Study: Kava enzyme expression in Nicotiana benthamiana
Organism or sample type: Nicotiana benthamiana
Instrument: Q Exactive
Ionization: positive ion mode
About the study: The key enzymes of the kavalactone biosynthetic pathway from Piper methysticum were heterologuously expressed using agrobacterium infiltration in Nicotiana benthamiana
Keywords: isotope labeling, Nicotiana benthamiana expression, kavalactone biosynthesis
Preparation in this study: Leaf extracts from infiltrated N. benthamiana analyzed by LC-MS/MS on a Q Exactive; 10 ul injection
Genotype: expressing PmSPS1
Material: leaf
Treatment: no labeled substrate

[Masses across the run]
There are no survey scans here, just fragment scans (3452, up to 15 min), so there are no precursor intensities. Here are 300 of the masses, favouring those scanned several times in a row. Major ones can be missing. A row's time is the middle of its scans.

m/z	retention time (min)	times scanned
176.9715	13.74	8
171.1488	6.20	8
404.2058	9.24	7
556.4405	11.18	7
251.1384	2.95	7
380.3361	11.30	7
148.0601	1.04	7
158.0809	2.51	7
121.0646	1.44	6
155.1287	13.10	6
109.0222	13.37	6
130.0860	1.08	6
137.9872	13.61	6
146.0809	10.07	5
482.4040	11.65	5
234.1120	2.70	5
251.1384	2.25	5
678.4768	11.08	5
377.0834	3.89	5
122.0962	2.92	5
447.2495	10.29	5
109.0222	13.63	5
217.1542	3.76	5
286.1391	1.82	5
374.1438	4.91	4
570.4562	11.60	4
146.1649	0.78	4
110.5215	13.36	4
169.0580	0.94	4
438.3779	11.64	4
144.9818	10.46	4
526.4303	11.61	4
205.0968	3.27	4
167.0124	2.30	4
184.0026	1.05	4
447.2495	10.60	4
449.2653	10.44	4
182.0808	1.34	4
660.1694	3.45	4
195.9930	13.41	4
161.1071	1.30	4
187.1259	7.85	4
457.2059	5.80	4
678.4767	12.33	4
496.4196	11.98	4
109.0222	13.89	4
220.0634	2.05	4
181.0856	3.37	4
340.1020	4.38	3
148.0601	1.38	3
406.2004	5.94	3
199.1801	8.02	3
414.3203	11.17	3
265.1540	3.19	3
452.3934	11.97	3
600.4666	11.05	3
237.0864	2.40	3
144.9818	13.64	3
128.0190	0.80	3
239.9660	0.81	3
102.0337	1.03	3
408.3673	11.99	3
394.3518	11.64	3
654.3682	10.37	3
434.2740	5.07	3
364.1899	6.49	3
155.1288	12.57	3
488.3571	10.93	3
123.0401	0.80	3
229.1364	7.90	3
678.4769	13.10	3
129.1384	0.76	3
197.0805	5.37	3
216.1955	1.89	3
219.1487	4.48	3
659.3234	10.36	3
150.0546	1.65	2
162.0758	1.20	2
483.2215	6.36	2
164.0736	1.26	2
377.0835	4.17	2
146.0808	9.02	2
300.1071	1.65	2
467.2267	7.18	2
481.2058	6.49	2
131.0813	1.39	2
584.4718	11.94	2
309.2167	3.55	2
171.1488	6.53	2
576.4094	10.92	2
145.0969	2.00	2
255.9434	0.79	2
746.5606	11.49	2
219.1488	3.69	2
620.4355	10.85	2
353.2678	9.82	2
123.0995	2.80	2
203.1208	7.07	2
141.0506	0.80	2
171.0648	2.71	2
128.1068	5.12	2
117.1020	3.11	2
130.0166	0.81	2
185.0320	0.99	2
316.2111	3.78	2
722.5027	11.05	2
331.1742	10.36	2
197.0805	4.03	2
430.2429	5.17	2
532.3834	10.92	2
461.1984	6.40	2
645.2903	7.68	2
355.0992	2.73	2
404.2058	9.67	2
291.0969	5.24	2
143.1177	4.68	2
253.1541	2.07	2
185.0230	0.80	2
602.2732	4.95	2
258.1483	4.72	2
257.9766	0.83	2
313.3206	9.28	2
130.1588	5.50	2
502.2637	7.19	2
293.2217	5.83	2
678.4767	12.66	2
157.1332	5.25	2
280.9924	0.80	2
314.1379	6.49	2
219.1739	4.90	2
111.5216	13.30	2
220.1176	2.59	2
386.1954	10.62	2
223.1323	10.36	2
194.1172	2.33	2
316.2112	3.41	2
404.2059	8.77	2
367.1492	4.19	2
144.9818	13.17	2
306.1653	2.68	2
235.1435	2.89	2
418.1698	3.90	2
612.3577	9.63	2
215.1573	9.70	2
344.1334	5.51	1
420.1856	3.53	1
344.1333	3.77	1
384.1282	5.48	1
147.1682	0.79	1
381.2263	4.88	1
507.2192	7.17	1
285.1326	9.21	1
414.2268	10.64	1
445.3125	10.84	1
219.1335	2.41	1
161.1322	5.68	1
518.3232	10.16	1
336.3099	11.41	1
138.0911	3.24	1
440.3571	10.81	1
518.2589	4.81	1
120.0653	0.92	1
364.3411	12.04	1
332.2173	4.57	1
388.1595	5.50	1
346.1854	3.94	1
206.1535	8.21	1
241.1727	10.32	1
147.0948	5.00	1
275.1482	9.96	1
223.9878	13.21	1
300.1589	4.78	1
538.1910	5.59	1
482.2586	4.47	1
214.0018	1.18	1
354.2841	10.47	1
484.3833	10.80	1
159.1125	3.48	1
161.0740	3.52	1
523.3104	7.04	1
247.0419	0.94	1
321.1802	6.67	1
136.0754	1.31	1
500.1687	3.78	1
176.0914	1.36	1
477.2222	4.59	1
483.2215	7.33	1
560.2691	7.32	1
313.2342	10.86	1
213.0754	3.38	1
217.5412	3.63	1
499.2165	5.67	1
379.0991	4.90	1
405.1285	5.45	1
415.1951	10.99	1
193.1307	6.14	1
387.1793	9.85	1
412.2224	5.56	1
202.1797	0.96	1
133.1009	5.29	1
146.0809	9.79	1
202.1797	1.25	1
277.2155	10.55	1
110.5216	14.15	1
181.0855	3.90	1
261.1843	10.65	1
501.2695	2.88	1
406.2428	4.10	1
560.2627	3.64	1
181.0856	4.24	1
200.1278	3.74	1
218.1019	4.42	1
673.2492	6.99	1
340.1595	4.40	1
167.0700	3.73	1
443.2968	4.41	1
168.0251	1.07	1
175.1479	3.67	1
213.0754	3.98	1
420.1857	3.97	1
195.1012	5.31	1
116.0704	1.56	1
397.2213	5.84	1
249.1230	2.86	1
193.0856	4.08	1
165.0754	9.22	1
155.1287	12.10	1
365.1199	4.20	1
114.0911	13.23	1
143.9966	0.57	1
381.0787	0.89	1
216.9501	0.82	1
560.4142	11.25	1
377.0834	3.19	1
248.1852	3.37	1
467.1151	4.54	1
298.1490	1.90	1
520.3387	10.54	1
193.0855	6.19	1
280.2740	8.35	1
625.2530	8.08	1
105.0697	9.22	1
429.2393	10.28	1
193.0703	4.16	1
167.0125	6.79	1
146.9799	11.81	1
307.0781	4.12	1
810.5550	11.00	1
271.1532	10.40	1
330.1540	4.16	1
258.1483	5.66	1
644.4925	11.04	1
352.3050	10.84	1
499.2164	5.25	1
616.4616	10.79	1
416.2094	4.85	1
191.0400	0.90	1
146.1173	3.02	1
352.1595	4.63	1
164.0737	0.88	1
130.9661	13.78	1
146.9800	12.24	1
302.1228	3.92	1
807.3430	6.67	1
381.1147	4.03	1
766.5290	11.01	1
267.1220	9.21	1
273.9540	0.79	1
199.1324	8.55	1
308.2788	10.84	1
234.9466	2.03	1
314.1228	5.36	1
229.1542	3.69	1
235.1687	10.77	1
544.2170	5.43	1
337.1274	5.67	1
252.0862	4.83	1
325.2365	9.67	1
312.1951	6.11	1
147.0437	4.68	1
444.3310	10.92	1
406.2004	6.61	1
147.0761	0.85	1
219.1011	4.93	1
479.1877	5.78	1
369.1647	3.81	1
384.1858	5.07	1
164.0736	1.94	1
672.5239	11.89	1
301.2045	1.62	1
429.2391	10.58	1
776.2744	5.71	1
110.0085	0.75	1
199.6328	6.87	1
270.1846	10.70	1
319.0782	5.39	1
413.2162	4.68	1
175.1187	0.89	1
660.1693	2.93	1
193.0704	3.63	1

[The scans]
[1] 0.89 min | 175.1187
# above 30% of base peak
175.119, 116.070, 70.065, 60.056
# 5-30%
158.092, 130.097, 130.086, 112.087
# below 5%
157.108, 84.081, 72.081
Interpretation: Neutral formula C6H14N4O2 ([M+H]+); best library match Arginine, SMILES N(CCCC(N)C(=O)O)C(=N)N.
Fragment ions: 70.065 C4H8N+; 72.081 C4H10N+; 112.087 C5H10N3+; 116.070 C5H10NO2+; 130.097 C5H12N3O+; 157.108 C6H13N4O+; 158.092 C6H12N3O2+; 175.119 C6H15N4O2+ (precursor)

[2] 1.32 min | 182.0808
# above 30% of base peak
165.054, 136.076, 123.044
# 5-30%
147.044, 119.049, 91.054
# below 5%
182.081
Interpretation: [M+H]+, C9H11NO3, c1cc(O)ccc1CC(N)C(=O)O, Tyrosine [level 2].
Fragment ions: 91.054 C7H7+; 119.049 C8H7O+; 123.044 C7H7O2+; 136.076 C8H10NO+; 147.044 C9H7O2+; 165.054 C9H9O3+; 182.081 C9H12NO3+ (precursor)

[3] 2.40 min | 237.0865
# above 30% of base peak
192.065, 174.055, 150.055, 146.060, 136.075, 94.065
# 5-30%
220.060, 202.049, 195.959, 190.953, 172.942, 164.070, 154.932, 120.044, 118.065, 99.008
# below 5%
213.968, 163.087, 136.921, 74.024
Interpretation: [M+H]+, C11H12N2O4, C(N)(CC(=O)c1ccccc1NC=O)C(=O)O, Formylkynurenine [level 2].
Fragment ions: 74.024 C2H4NO2+; 94.065 C6H8N+; 99.008 C4H3O3+; 118.065 C8H8N+; 120.044 C7H6NO+; 136.075 C8H10NO+; 146.060 C9H8NO+; 150.055 C8H8NO2+; 163.087 C9H11N2O+; 164.070 C9H10NO2+; 174.055 C10H8NO2+; 192.065 C10H10NO3+; 202.049 C11H8NO3+; 220.060 C11H10NO4+

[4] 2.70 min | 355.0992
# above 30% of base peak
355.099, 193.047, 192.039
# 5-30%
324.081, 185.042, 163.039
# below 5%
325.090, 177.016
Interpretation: [M+Na]+ of C14H20O9; a weak lead is Leonuriside A, COc1cc(O)cc(OC)c1OC1OC(CO)C(O)C(O)C1O or something close to it.
Fragment ions: 163.039 C9H7O3+; 185.042 C6H10NaO5+; 192.039 C8H9NaO4+•; 193.047 C8H10NaO4+; 324.081 C13H17NaO8+•; 325.090 C13H18NaO8+; 355.099 C14H20NaO9+ (precursor)
Chance of each structure for C14H20O9 [M+Na]+: Leonuriside A, COc1cc(O)cc(OC)c1OC1OC(CO)C(O)C(O)C1O 0.32; Koaburaside, COc1cc(OC2OC(CO)C(O)C(O)C2O)cc(OC)c1O 0.16; none of these 0.52

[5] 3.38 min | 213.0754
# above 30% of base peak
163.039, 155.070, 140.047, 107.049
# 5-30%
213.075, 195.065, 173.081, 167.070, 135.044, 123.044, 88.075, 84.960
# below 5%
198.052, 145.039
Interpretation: [M+H]+ of C10H12O5; a weak lead is Danielone, COc1cc(C(=O)CO)cc(OC)c1O or something close to it.
Fragment ions: 107.049 C7H7O+; 123.044 C7H7O2+; 135.044 C8H7O2+; 140.047 C7H8O3+•; 155.070 C8H11O3+; 163.039 C9H7O3+; 167.070 C9H11O3+; 195.065 C10H11O4+; 213.075 C10H13O5+ (precursor)
Chance of each structure for C10H12O5 [M+H]+: Danielone, COc1cc(C(=O)CO)cc(OC)c1O 0.44; none of these 0.56

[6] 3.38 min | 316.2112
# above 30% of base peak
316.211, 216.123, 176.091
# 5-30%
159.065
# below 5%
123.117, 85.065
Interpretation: Tentatively COC(=O)CCC(=O)OCCN1C(C)(C)CC(O)CC1(C)C (C16H29NO5, [M+H]+).
Fragment ions: 85.065 C5H9O+; 159.065 C7H11O4+; 176.091 C7H14NO4+; 216.123 C10H18NO4+; 316.211 C16H30NO5+ (precursor)
Chance of each structure for C16H29NO5 [M+H]+: COC(=O)CCC(=O)OCCN1C(C)(C)CC(O)CC1(C)C 0.66; C=C(CC(=O)OC)OOCCN1C(C)(C)CC(O)CC1(C)C 0.06; COC(=O)CCC(=O)OCCN1C(C)(C)CCC(O)C1(C)C 0.03; none of these 0.25

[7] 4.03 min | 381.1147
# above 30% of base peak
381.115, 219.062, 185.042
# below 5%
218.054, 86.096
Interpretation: [M+Na]+ of C16H22O9; a weak lead is COc1cc(C(C)=O)cc(OC)c1OC1OC(CO)C(O)C(O)C1O or something close to it.
Fragment ions: 185.042 C6H10NaO5+; 219.062 C10H12NaO4+; 381.115 C16H22NaO9+ (precursor)
Chance of each structure for C16H22O9 [M+Na]+: COc1cc(C(C)=O)cc(OC)c1OC1OC(CO)C(O)C(O)C1O 0.16; none of these 0.84

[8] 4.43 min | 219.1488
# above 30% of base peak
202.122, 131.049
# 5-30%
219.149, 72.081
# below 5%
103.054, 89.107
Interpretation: [M+H]+ of C13H18N2O; probably Cinnamoyl putrescin, NCCCCNC(=O)C=Cc1ccccc1 or a near isomer.
Fragment ions: 72.081 C4H10N+; 131.049 C9H7O+; 202.122 C13H16NO+; 219.149 C13H19N2O+ (precursor)
Chance of each structure for C13H18N2O [M+H]+: Cinnamoyl putrescin, NCCCCNC(=O)C=Cc1ccccc1 0.49; none of these 0.51

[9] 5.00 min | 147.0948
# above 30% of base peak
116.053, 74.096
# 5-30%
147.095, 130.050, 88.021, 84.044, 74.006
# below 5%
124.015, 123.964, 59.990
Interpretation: Likely 1,1-diethyl-3-methylthiourea, CCN(CC)C(=S)NC (C6H14N2S, [M+H]+).
Fragment ions: 74.006 C2H4NS+; 74.096 C4H12N+; 88.021 C3H6NS+; 116.053 C5H10NS+; 147.095 C6H15N2S+ (precursor)
Chance of each structure for C6H14N2S [M+H]+: 1,1-diethyl-3-methylthiourea, CCN(CC)C(=S)NC 0.73; none of these 0.27

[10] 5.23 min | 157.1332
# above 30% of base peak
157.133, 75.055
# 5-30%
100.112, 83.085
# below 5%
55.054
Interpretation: Tentatively 1-cyclohexyl-3-methylurea, CNC(=O)NC1CCCCC1 (C8H16N2O, [M+H]+).
Fragment ions: 55.054 C4H7+; 75.055 C2H7N2O+; 83.085 C6H11+; 100.112 C6H14N+; 157.133 C8H17N2O+ (precursor)
Chance of each structure for C8H16N2O [M+H]+: 1-cyclohexyl-3-methylurea, CNC(=O)NC1CCCCC1 0.61; none of these 0.39

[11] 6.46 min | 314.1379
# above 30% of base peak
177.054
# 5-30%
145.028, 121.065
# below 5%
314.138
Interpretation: feruloyltyramine, C18H19NO4, [M+H]+, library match (level 2). SMILES COc1cc(C=CC(=O)NCCc2ccc(O)cc2)ccc1O Stereochemistry is not determined.
Fragment ions: 121.065 C8H9O+; 145.028 C9H5O2+; 177.054 C10H9O3+ feruloyl acylium; 314.138 C18H20NO4+ (precursor)

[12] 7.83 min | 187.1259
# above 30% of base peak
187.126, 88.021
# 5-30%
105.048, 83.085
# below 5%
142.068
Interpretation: Likely 3-cyclohexyl-1,1-dimethylthiourea, CN(C)C(=S)NC1CCCCC1 (C9H18N2S, [M+H]+).
Fragment ions: 83.085 C6H11+; 88.021 C3H6NS+; 105.048 C3H9N2S+; 142.068 C7H12NS+; 187.126 C9H19N2S+ (precursor)
Chance of each structure for C9H18N2S [M+H]+: 3-cyclohexyl-1,1-dimethylthiourea, CN(C)C(=S)NC1CCCCC1 0.76; none of these 0.24

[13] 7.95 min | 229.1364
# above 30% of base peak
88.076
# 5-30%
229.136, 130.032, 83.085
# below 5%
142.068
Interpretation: Likely N-cyclohexylmorpholine-4-carbothioamide, S=C(NC1CCCCC1)N1CCOCC1 (C11H20N2OS, [M+H]+). Class: Oxazinanes.
Fragment ions: 83.085 C6H11+; 88.076 C4H10NO+; 130.032 C5H8NOS+; 229.136 C11H21N2OS+ (precursor)
Chance of each structure for C11H20N2OS [M+H]+: N-cyclohexylmorpholine-4-carbothioamide, S=C(NC1CCCCC1)N1CCOCC1 0.74; none of these 0.26

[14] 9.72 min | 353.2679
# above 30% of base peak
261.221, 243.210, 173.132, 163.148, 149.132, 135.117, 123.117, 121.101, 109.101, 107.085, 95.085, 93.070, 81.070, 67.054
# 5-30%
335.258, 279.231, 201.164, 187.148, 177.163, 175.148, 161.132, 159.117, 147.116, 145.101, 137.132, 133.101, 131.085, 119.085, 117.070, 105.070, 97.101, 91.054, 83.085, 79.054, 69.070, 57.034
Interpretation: [M+H]+ of MG 18:3, C21H36O4.
Fragment ions: 57.034 C3H5O+; 67.054 C5H7+; 69.070 C5H9+; 79.054 C6H7+; 81.070 C6H9+; 83.085 C6H11+; 91.054 C7H7+; 93.070 C7H9+; 95.085 C7H11+; 97.101 C7H13+; 105.070 C8H9+; 107.085 C8H11+; 109.101 C8H13+; 117.070 C9H9+; 119.085 C9H11+; 121.101 C9H13+; 123.117 C9H15+; 131.085 C10H11+; 133.101 C10H13+; 135.117 C10H15+; 137.132 C10H17+; 145.101 C11H13+; 147.116 C11H15+; 149.132 C11H17+; 159.117 C12H15+; 161.132 C12H17+; 163.148 C12H19+; 173.132 C13H17+; 175.148 C13H19+; 177.163 C13H21+; 187.148 C14H19+; 243.210 C18H27+; 261.221 C18H29O+; 279.231 C18H31O2+; 335.258 C21H35O3+

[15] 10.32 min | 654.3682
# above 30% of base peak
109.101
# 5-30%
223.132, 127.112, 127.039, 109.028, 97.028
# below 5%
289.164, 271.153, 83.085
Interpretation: [M+NH4]+ of C30H52O14; a weak lead is CCC(C)CCCC(=O)OC1C(OC2(CO)OC(COC(C)=O)C(O)C2O)OC(CO)C(O)C1OC(=O)CCCC(C)CC or something close to it.
Fragment ions: 83.085 C6H11+; 97.028 C5H5O2+; 109.028 C6H5O2+; 109.101 C8H13+; 127.039 C6H7O3+; 127.112 C8H15O+; 223.132 C13H19O3+
Chance of each structure for C30H52O14 [M+NH4]+: CCC(C)CCCC(=O)OC1C(OC2(CO)OC(COC(C)=O)C(O)C2O)OC(CO)C(O)C1OC(=O)CCCC(C)CC 0.13; none of these 0.87

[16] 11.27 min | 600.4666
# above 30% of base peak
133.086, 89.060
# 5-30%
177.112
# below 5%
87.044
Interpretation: [M+NH4]+ of C30H62O10; probably Polidocanol, CCCCCCCCCCCCOCCOCCOCCOCCOCCOCCOCCOCCOCCO or a near isomer. Class: Organooxygen compounds.
Fragment ions: 87.044 C4H7O2+; 89.060 C4H9O2+; 133.086 C6H13O3+; 177.112 C8H17O4+

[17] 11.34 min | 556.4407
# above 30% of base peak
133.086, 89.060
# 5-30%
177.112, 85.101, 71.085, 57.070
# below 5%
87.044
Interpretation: [M+NH4]+ of C28H58O9; probably Octaethylene glycol monododecyl ether, CCCCCCCCCCCCOCCOCCOCCOCCOCCOCCOCCOCCO or a near isomer.
Fragment ions: 57.070 C4H9+; 71.085 C5H11+; 85.101 C6H13+; 89.060 C4H9O2+; 133.086 C6H13O3+; 177.112 C8H17O4+

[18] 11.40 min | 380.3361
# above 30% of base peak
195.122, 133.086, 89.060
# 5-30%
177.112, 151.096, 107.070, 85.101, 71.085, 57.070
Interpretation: [M+NH4]+ of C20H42O5; probably 3,6,9,12-Tetraoxatetracosan-1-ol, CCCCCCCCCCCCOCCOCCOCCOCCO or a near isomer.
Fragment ions: 57.070 C4H9+; 71.085 C5H11+; 85.101 C6H13+; 107.070 C4H11O3+; 151.096 C6H15O4+; 195.122 C8H19O5+

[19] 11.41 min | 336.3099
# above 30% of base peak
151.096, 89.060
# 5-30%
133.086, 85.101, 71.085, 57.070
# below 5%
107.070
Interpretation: [M+NH4]+ of C18H38O4; probably Triethylene Glycol Monododecyl Ether, CCCCCCCCCCCCOCCOCCOCCO or a near isomer. Class: Organooxygen compounds.
Fragment ions: 57.070 C4H9+; 71.085 C5H11+; 85.101 C6H13+; 151.096 C6H15O4+

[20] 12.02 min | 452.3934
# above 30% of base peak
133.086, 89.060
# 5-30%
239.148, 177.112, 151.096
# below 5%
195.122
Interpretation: [M+NH4]+ of C24H50O6; probably CCCCCCCCCCCCCCOCCOCCOCCOCCOCCO or a near isomer.
Fragment ions: 151.096 C6H15O4+; 195.122 C8H19O5+; 239.148 C10H23O6+

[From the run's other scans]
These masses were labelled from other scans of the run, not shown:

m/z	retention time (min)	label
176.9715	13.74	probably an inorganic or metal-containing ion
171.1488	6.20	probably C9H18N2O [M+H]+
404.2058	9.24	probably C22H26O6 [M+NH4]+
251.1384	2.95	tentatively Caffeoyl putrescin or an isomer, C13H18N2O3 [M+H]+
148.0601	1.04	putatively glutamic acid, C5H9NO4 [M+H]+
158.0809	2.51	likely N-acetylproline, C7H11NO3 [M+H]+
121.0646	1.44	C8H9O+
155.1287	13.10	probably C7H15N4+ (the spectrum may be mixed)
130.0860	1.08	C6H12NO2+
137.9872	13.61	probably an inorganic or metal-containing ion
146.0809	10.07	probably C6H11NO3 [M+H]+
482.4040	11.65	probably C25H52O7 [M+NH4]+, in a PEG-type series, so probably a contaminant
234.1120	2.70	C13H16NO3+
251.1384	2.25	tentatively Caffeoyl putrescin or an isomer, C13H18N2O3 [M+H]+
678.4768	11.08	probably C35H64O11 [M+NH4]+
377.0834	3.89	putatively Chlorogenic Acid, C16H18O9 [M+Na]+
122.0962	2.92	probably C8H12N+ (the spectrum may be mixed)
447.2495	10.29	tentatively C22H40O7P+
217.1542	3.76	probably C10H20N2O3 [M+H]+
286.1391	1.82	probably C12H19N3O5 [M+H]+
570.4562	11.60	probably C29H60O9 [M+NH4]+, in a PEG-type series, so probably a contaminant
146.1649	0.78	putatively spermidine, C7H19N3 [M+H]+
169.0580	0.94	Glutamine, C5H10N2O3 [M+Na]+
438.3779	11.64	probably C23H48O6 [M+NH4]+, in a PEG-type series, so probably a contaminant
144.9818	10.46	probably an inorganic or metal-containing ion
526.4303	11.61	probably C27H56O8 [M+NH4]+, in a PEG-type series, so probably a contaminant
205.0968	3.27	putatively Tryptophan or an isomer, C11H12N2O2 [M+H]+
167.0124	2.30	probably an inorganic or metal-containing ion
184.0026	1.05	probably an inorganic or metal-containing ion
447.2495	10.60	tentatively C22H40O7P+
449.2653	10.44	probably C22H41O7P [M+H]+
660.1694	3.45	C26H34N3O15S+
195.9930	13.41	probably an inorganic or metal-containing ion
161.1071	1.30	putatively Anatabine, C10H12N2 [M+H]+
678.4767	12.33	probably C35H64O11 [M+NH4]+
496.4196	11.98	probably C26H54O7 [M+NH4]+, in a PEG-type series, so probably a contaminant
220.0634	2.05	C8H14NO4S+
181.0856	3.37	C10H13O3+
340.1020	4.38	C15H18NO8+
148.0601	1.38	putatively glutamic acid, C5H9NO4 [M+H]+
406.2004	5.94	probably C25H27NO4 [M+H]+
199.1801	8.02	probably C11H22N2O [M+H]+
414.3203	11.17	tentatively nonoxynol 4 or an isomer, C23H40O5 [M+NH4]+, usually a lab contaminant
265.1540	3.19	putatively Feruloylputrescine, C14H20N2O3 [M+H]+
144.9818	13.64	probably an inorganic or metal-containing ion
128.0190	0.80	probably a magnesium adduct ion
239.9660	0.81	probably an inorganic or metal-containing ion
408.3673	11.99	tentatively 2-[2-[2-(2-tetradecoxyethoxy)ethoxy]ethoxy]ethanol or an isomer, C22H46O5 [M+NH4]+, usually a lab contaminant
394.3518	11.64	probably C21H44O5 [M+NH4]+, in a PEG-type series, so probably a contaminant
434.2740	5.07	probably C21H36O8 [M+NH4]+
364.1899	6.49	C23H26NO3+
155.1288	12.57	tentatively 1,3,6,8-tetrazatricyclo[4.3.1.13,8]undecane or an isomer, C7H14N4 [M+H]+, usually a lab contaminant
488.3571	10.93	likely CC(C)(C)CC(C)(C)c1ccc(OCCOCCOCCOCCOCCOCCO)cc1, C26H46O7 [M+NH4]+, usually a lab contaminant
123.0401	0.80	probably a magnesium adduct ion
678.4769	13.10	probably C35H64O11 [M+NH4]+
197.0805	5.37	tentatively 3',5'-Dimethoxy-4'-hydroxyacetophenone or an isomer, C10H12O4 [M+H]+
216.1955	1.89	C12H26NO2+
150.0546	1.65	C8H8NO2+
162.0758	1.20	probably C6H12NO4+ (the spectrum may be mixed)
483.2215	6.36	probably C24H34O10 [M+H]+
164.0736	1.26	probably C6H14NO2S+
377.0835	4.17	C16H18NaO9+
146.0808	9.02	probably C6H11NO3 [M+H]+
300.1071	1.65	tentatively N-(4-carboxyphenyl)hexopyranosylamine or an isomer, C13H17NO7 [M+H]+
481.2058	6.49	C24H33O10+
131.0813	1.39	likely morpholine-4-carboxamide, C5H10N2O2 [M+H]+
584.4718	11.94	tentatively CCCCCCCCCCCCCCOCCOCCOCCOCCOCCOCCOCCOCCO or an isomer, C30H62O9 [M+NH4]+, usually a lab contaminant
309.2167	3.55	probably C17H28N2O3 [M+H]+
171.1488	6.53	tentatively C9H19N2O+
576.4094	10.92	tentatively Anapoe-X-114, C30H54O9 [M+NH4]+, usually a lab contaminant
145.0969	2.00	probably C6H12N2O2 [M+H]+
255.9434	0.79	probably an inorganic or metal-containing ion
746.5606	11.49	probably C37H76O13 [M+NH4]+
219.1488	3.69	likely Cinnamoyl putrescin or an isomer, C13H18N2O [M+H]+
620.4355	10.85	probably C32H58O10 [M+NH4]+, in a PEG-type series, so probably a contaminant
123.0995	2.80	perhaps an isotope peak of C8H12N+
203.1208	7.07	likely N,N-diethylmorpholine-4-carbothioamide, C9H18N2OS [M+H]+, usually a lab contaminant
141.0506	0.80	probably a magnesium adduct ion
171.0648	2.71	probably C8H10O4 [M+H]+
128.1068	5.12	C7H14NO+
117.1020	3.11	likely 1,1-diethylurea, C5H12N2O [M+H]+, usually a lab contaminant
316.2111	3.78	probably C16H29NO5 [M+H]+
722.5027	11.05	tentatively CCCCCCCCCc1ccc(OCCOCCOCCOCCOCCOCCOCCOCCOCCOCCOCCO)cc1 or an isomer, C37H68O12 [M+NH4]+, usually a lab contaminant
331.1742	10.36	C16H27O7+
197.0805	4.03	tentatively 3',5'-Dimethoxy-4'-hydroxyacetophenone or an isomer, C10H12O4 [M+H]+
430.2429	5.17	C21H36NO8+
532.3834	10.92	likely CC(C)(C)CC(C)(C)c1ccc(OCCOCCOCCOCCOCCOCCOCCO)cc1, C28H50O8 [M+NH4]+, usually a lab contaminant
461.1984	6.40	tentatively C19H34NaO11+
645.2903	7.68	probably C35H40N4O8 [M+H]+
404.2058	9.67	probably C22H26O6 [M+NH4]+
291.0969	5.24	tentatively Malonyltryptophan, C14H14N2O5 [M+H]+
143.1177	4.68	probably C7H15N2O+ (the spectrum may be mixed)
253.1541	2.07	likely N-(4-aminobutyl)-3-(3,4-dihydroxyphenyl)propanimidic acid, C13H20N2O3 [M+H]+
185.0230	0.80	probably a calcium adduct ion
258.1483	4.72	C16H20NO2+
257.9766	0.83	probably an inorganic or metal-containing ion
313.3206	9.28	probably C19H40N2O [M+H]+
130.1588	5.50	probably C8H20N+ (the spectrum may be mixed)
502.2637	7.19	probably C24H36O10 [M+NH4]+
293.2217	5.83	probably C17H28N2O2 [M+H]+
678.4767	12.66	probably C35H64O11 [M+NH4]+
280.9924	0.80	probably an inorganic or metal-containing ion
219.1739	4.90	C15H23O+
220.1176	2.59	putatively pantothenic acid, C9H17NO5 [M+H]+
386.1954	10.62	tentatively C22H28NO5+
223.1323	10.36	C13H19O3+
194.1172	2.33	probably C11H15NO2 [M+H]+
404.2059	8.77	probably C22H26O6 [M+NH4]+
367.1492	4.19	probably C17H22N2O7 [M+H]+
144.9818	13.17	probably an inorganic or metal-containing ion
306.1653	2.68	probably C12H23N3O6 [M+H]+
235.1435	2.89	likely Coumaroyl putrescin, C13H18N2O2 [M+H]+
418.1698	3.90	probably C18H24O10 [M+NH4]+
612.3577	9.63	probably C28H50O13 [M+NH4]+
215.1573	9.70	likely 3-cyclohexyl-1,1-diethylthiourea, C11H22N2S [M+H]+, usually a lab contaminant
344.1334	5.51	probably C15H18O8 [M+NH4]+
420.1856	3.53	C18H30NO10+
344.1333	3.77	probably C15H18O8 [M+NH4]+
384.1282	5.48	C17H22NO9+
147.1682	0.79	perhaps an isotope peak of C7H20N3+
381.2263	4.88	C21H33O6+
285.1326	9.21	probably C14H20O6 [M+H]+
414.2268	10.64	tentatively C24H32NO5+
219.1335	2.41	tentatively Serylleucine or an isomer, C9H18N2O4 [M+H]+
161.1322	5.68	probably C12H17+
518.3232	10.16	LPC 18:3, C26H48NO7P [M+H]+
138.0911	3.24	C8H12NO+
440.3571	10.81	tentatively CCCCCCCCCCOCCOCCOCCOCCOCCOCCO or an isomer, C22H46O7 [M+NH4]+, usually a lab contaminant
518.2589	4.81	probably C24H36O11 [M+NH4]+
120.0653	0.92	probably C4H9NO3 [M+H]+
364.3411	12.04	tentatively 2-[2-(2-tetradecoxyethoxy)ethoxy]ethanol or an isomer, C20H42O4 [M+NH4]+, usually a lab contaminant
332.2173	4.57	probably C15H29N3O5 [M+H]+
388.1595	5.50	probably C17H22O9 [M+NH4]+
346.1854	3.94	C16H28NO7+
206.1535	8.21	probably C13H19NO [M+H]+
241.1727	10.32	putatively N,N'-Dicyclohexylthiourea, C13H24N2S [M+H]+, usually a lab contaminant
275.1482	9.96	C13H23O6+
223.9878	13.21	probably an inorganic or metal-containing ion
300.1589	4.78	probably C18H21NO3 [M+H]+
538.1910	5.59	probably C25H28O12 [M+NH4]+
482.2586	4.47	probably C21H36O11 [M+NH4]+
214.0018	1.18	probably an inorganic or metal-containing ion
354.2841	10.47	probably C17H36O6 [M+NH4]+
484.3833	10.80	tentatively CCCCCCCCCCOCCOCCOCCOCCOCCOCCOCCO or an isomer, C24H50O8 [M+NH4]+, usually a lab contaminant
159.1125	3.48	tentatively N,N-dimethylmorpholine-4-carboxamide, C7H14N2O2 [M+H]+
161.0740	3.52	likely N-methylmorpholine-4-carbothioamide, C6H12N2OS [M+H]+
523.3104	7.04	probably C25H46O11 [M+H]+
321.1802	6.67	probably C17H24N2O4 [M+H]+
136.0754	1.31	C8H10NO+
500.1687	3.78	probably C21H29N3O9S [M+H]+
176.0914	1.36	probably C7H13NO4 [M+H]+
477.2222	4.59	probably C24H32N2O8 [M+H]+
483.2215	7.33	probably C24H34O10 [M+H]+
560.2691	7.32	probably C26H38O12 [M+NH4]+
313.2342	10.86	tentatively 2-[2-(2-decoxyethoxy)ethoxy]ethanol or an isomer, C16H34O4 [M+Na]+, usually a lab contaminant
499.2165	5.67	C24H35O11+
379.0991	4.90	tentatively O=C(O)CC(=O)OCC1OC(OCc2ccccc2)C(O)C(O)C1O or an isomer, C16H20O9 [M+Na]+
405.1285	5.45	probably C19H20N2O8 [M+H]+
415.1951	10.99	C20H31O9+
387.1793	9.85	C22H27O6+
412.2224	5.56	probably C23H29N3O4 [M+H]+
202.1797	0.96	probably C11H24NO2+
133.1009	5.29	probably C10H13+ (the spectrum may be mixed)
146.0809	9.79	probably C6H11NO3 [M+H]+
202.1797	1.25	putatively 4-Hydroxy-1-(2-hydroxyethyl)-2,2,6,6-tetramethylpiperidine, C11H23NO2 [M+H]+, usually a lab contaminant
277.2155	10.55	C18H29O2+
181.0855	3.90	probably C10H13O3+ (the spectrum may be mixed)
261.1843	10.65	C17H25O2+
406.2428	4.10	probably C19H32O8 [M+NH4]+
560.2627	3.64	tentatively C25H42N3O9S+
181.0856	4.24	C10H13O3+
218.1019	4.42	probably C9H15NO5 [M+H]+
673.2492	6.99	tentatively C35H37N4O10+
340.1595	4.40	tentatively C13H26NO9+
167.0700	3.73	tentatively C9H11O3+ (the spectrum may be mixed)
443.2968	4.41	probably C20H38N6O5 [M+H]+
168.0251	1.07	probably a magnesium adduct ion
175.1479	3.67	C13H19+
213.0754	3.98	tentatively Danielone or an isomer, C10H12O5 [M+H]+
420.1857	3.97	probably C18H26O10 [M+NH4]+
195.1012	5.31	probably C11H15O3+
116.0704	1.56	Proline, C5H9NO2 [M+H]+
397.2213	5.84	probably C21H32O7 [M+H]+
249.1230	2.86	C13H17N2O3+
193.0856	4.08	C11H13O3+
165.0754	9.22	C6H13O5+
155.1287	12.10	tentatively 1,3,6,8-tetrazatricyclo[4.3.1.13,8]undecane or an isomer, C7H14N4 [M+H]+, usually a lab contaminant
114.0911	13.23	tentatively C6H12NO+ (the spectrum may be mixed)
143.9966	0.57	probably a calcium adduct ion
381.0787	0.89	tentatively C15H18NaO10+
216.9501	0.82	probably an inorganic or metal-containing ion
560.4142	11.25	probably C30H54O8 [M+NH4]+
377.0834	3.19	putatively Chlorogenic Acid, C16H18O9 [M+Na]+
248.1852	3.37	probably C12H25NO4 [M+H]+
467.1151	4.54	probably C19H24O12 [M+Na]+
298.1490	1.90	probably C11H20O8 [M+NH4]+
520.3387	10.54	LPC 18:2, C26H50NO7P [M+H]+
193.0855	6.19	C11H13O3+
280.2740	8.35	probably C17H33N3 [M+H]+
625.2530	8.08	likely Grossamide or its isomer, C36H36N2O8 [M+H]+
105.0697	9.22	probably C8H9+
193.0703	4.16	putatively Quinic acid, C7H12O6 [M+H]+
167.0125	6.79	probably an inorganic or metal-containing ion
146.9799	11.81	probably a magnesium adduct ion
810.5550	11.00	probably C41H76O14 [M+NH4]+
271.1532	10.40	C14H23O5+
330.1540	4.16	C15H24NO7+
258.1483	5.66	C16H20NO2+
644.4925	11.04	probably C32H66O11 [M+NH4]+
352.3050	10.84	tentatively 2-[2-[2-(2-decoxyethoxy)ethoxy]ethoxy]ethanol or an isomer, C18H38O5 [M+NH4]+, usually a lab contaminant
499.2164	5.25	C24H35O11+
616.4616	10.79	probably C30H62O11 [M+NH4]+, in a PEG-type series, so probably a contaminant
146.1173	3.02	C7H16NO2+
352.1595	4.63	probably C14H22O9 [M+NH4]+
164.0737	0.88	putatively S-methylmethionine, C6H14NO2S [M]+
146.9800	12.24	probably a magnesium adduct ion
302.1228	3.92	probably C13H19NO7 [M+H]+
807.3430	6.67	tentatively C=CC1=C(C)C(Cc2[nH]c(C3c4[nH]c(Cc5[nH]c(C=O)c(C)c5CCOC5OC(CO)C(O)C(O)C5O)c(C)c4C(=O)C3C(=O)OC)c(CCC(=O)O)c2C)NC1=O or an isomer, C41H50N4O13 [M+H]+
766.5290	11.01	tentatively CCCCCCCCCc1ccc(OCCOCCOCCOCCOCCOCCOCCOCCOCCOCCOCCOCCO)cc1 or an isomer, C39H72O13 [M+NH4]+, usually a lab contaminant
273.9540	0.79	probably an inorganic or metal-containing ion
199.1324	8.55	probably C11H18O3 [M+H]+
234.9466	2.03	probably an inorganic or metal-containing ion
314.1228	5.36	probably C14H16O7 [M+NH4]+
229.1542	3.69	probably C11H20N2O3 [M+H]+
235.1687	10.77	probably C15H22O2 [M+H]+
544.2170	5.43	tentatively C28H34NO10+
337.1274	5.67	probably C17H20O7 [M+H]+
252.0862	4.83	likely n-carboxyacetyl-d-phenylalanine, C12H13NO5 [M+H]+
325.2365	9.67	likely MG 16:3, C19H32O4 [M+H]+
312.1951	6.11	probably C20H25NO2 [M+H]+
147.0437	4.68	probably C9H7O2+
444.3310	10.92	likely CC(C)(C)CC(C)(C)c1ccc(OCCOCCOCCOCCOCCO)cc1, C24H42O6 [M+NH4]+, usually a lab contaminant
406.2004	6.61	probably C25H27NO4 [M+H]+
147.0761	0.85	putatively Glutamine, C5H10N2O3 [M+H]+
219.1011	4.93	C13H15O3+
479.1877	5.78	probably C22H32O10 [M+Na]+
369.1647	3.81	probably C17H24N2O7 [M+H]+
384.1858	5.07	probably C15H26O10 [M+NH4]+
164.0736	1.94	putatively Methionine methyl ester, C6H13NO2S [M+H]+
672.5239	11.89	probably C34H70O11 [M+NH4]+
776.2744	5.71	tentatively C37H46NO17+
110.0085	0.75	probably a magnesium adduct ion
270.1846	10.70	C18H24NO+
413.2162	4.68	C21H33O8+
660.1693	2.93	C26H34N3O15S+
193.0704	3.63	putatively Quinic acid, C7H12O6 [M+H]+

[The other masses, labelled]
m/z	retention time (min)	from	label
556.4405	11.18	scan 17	likely Octaethylene glycol monododecyl ether or an isomer, C28H58O9 [M+NH4]+, usually a lab contaminant
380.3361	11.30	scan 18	likely 3,6,9,12-Tetraoxatetracosan-1-ol or an isomer, C20H42O5 [M+NH4]+, usually a lab contaminant
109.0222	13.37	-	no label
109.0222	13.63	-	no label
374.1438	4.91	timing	probably [M+NH4]+ of the molecule that gives 379.0991 (tentatively O=C(O)CC(=O)OCC1OC(OCc2ccccc2)C(O)C(O)C1O or an isomer)
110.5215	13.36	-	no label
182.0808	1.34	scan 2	putatively Tyrosine, C9H11NO3 [M+H]+
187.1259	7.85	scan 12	likely 3-cyclohexyl-1,1-dimethylthiourea, C9H18N2S [M+H]+
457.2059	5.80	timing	probably [M+H]+ of the molecule that gives 479.1877 (C22H32O10)
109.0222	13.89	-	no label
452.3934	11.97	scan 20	likely CCCCCCCCCCCCCCOCCOCCOCCOCCOCCO or an isomer, C24H50O6 [M+NH4]+, usually a lab contaminant
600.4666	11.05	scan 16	likely Polidocanol or an isomer, C30H62O10 [M+NH4]+, usually a lab contaminant
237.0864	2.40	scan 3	putatively Formylkynurenine, C11H12N2O4 [M+H]+
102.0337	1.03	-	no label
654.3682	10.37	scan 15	tentatively CCC(C)CCCC(=O)OC1C(OC2(CO)OC(COC(C)=O)C(O)C2O)OC(CO)C(O)C1OC(=O)CCCC(C)CC or an isomer, C30H52O14 [M+NH4]+
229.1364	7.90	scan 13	likely N-cyclohexylmorpholine-4-carbothioamide, C11H20N2OS [M+H]+, usually a lab contaminant
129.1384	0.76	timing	probably [M+H-NH3]+ of the molecule that gives 146.1649 (putatively spermidine)
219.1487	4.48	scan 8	likely Cinnamoyl putrescin or an isomer, C13H18N2O [M+H]+
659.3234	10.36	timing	probably [M+Na]+ of the molecule that gives 654.3682 (C30H52O14)
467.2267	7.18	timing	probably [M+H-H2O]+ of the molecule that gives 502.2637 (C24H36O10)
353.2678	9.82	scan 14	MG 18:3, C21H36O4 [M+H]+
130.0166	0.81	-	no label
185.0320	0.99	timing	probably [M+K]+ of the molecule that gives 169.0580 (Glutamine)
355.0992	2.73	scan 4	tentatively Leonuriside A or an isomer, C14H20O9 [M+Na]+
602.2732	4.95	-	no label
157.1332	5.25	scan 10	tentatively 1-cyclohexyl-3-methylurea, C8H16N2O [M+H]+, usually a lab contaminant
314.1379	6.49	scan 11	putatively feruloyltyramine, C18H19NO4 [M+H]+
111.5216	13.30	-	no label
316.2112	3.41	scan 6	tentatively COC(=O)CCC(=O)OCCN1C(C)(C)CC(O)CC1(C)C, C16H29NO5 [M+H]+, usually a lab contaminant
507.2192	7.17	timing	probably [M+Na]+ of the molecule that gives 502.2637 (C24H36O10)
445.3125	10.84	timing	probably [M+Na]+ of the molecule that gives 440.3571 (tentatively CCCCCCCCCCOCCOCCOCCOCCOCCOCCO or an isomer), usually a lab contaminant
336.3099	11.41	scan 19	likely Triethylene Glycol Monododecyl Ether or an isomer, C18H38O4 [M+NH4]+, usually a lab contaminant
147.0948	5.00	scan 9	likely 1,1-diethyl-3-methylthiourea, C6H14N2S [M+H]+
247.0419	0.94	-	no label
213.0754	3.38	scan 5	tentatively Danielone or an isomer, C10H12O5 [M+H]+
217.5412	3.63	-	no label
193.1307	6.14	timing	probably [M+Na]+ of the molecule that gives 171.1488 (C9H18N2O)
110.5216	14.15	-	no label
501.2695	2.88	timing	probably [2M+H]+ of the molecule that gives 251.1384 (tentatively Caffeoyl putrescin or an isomer)
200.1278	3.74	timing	probably [M+H-NH3]+ of the molecule that gives 217.1542 (C10H20N2O3)
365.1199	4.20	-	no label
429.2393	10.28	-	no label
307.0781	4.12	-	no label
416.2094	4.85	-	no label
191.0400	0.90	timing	probably [M+2Na-H]+ of the molecule that gives 147.0761 (putatively Glutamine)
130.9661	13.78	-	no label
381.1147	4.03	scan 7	tentatively COc1cc(C(C)=O)cc(OC)c1OC1OC(CO)C(O)C(O)C1O or an isomer, C16H22O9 [M+Na]+
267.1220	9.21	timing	probably [M+H-H2O]+ of the molecule that gives 285.1326 (C14H20O6)
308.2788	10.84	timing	probably [M+NH4]+ of the molecule that gives 313.2342 (tentatively 2-[2-(2-decoxyethoxy)ethoxy]ethanol or an isomer), usually a lab contaminant
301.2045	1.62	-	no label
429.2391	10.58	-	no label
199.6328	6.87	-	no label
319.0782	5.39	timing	probably [M+Na]+ of the molecule that gives 314.1228 (C14H16O7)
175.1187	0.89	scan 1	putatively Arginine, C6H14N4O2 [M+H]+

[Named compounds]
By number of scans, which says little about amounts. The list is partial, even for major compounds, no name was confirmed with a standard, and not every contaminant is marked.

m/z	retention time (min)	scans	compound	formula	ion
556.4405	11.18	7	likely Octaethylene glycol monododecyl ether or an isomer, usually a lab contaminant	C28H58O9	[M+NH4]+
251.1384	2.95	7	tentatively Caffeoyl putrescin or an isomer	C13H18N2O3	[M+H]+
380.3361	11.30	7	likely 3,6,9,12-Tetraoxatetracosan-1-ol or an isomer, usually a lab contaminant	C20H42O5	[M+NH4]+
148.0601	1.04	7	putatively glutamic acid	C5H9NO4	[M+H]+
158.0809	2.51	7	likely N-acetylproline	C7H11NO3	[M+H]+
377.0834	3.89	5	putatively Chlorogenic Acid	C16H18O9	[M+Na]+
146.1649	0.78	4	putatively spermidine	C7H19N3	[M+H]+
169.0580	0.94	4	Glutamine	C5H10N2O3	[M+Na]+
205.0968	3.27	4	putatively Tryptophan or an isomer	C11H12N2O2	[M+H]+
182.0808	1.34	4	putatively Tyrosine	C9H11NO3	[M+H]+
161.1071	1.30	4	putatively Anatabine	C10H12N2	[M+H]+
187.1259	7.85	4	likely 3-cyclohexyl-1,1-dimethylthiourea	C9H18N2S	[M+H]+
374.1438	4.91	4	tentatively O=C(O)CC(=O)OCC1OC(OCc2ccccc2)C(O)C(O)C1O or an isomer	C16H20O9	probably [M+NH4]+
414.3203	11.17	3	tentatively nonoxynol 4 or an isomer, usually a lab contaminant	C23H40O5	[M+NH4]+
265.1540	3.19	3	putatively Feruloylputrescine	C14H20N2O3	[M+H]+
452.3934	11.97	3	likely CCCCCCCCCCCCCCOCCOCCOCCOCCOCCO or an isomer, usually a lab contaminant	C24H50O6	[M+NH4]+
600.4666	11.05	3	likely Polidocanol or an isomer, usually a lab contaminant	C30H62O10	[M+NH4]+
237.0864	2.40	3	putatively Formylkynurenine	C11H12N2O4	[M+H]+
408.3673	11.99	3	tentatively 2-[2-[2-(2-tetradecoxyethoxy)ethoxy]ethoxy]ethanol or an isomer, usually a lab contaminant	C22H46O5	[M+NH4]+
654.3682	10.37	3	tentatively CCC(C)CCCC(=O)OC1C(OC2(CO)OC(COC(C)=O)C(O)C2O)OC(CO)C(O)C1OC(=O)CCCC(C)CC or an isomer	C30H52O14	[M+NH4]+
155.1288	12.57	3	tentatively 1,3,6,8-tetrazatricyclo[4.3.1.13,8]undecane or an isomer, usually a lab contaminant	C7H14N4	[M+H]+
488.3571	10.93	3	likely CC(C)(C)CC(C)(C)c1ccc(OCCOCCOCCOCCOCCOCCO)cc1, usually a lab contaminant	C26H46O7	[M+NH4]+
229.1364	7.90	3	likely N-cyclohexylmorpholine-4-carbothioamide, usually a lab contaminant	C11H20N2OS	[M+H]+
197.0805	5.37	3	tentatively 3',5'-Dimethoxy-4'-hydroxyacetophenone or an isomer	C10H12O4	[M+H]+
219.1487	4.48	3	likely Cinnamoyl putrescin or an isomer	C13H18N2O	[M+H]+
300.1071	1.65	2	tentatively N-(4-carboxyphenyl)hexopyranosylamine or an isomer	C13H17NO7	[M+H]+
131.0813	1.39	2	likely morpholine-4-carboxamide	C5H10N2O2	[M+H]+
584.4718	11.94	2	tentatively CCCCCCCCCCCCCCOCCOCCOCCOCCOCCOCCOCCOCCO or an isomer, usually a lab contaminant	C30H62O9	[M+NH4]+
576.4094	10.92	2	tentatively Anapoe-X-114, usually a lab contaminant	C30H54O9	[M+NH4]+
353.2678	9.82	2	MG 18:3	C21H36O4	[M+H]+
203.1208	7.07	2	likely N,N-diethylmorpholine-4-carbothioamide, usually a lab contaminant	C9H18N2OS	[M+H]+
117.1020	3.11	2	likely 1,1-diethylurea, usually a lab contaminant	C5H12N2O	[M+H]+
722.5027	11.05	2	tentatively CCCCCCCCCc1ccc(OCCOCCOCCOCCOCCOCCOCCOCCOCCOCCOCCO)cc1 or an isomer, usually a lab contaminant	C37H68O12	[M+NH4]+
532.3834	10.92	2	likely CC(C)(C)CC(C)(C)c1ccc(OCCOCCOCCOCCOCCOCCOCCO)cc1, usually a lab contaminant	C28H50O8	[M+NH4]+
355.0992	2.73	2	tentatively Leonuriside A or an isomer	C14H20O9	[M+Na]+
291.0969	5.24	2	tentatively Malonyltryptophan	C14H14N2O5	[M+H]+
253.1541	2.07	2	likely N-(4-aminobutyl)-3-(3,4-dihydroxyphenyl)propanimidic acid	C13H20N2O3	[M+H]+
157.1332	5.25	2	tentatively 1-cyclohexyl-3-methylurea, usually a lab contaminant	C8H16N2O	[M+H]+
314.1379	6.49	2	putatively feruloyltyramine	C18H19NO4	[M+H]+
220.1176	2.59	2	putatively pantothenic acid	C9H17NO5	[M+H]+
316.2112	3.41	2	tentatively COC(=O)CCC(=O)OCCN1C(C)(C)CC(O)CC1(C)C, usually a lab contaminant	C16H29NO5	[M+H]+
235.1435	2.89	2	likely Coumaroyl putrescin	C13H18N2O2	[M+H]+
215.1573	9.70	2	likely 3-cyclohexyl-1,1-diethylthiourea, usually a lab contaminant	C11H22N2S	[M+H]+
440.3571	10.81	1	tentatively CCCCCCCCCCOCCOCCOCCOCCOCCOCCO or an isomer, usually a lab contaminant	C22H46O7	[M+NH4]+
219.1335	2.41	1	tentatively Serylleucine or an isomer	C9H18N2O4	[M+H]+
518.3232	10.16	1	LPC 18:3	C26H48NO7P	[M+H]+
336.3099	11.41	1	likely Triethylene Glycol Monododecyl Ether or an isomer, usually a lab contaminant	C18H38O4	[M+NH4]+
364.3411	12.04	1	tentatively 2-[2-(2-tetradecoxyethoxy)ethoxy]ethanol or an isomer, usually a lab contaminant	C20H42O4	[M+NH4]+
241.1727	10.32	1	putatively N,N'-Dicyclohexylthiourea, usually a lab contaminant	C13H24N2S	[M+H]+
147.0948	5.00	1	likely 1,1-diethyl-3-methylthiourea	C6H14N2S	[M+H]+
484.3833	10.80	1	tentatively CCCCCCCCCCOCCOCCOCCOCCOCCOCCOCCO or an isomer, usually a lab contaminant	C24H50O8	[M+NH4]+
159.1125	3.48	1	tentatively N,N-dimethylmorpholine-4-carboxamide	C7H14N2O2	[M+H]+
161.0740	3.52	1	likely N-methylmorpholine-4-carbothioamide	C6H12N2OS	[M+H]+
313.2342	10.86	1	tentatively 2-[2-(2-decoxyethoxy)ethoxy]ethanol or an isomer, usually a lab contaminant	C16H34O4	[M+Na]+
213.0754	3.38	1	tentatively Danielone or an isomer	C10H12O5	[M+H]+
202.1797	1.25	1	putatively 4-Hydroxy-1-(2-hydroxyethyl)-2,2,6,6-tetramethylpiperidine, usually a lab contaminant	C11H23NO2	[M+H]+
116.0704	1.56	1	Proline	C5H9NO2	[M+H]+
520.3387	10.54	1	LPC 18:2	C26H50NO7P	[M+H]+
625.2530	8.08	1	likely Grossamide or its isomer	C36H36N2O8	[M+H]+
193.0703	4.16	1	putatively Quinic acid	C7H12O6	[M+H]+
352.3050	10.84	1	tentatively 2-[2-[2-(2-decoxyethoxy)ethoxy]ethoxy]ethanol or an isomer, usually a lab contaminant	C18H38O5	[M+NH4]+
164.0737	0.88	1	putatively S-methylmethionine	C6H14NO2S	[M]+
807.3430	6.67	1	tentatively C=CC1=C(C)C(Cc2[nH]c(C3c4[nH]c(Cc5[nH]c(C=O)c(C)c5CCOC5OC(CO)C(O)C(O)C5O)c(C)c4C(=O)C3C(=O)OC)c(CCC(=O)O)c2C)NC1=O or an isomer	C41H50N4O13	[M+H]+
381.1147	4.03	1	tentatively COc1cc(C(C)=O)cc(OC)c1OC1OC(CO)C(O)C(O)C1O or an isomer	C16H22O9	[M+Na]+
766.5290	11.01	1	tentatively CCCCCCCCCc1ccc(OCCOCCOCCOCCOCCOCCOCCOCCOCCOCCOCCOCCO)cc1 or an isomer, usually a lab contaminant	C39H72O13	[M+NH4]+
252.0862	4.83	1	likely n-carboxyacetyl-d-phenylalanine	C12H13NO5	[M+H]+
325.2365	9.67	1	likely MG 16:3	C19H32O4	[M+H]+
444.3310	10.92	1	likely CC(C)(C)CC(C)(C)c1ccc(OCCOCCOCCOCCOCCO)cc1, usually a lab contaminant	C24H42O6	[M+NH4]+
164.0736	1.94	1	putatively Methionine methyl ester	C6H13NO2S	[M+H]+
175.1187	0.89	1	putatively Arginine	C6H14N4O2	[M+H]+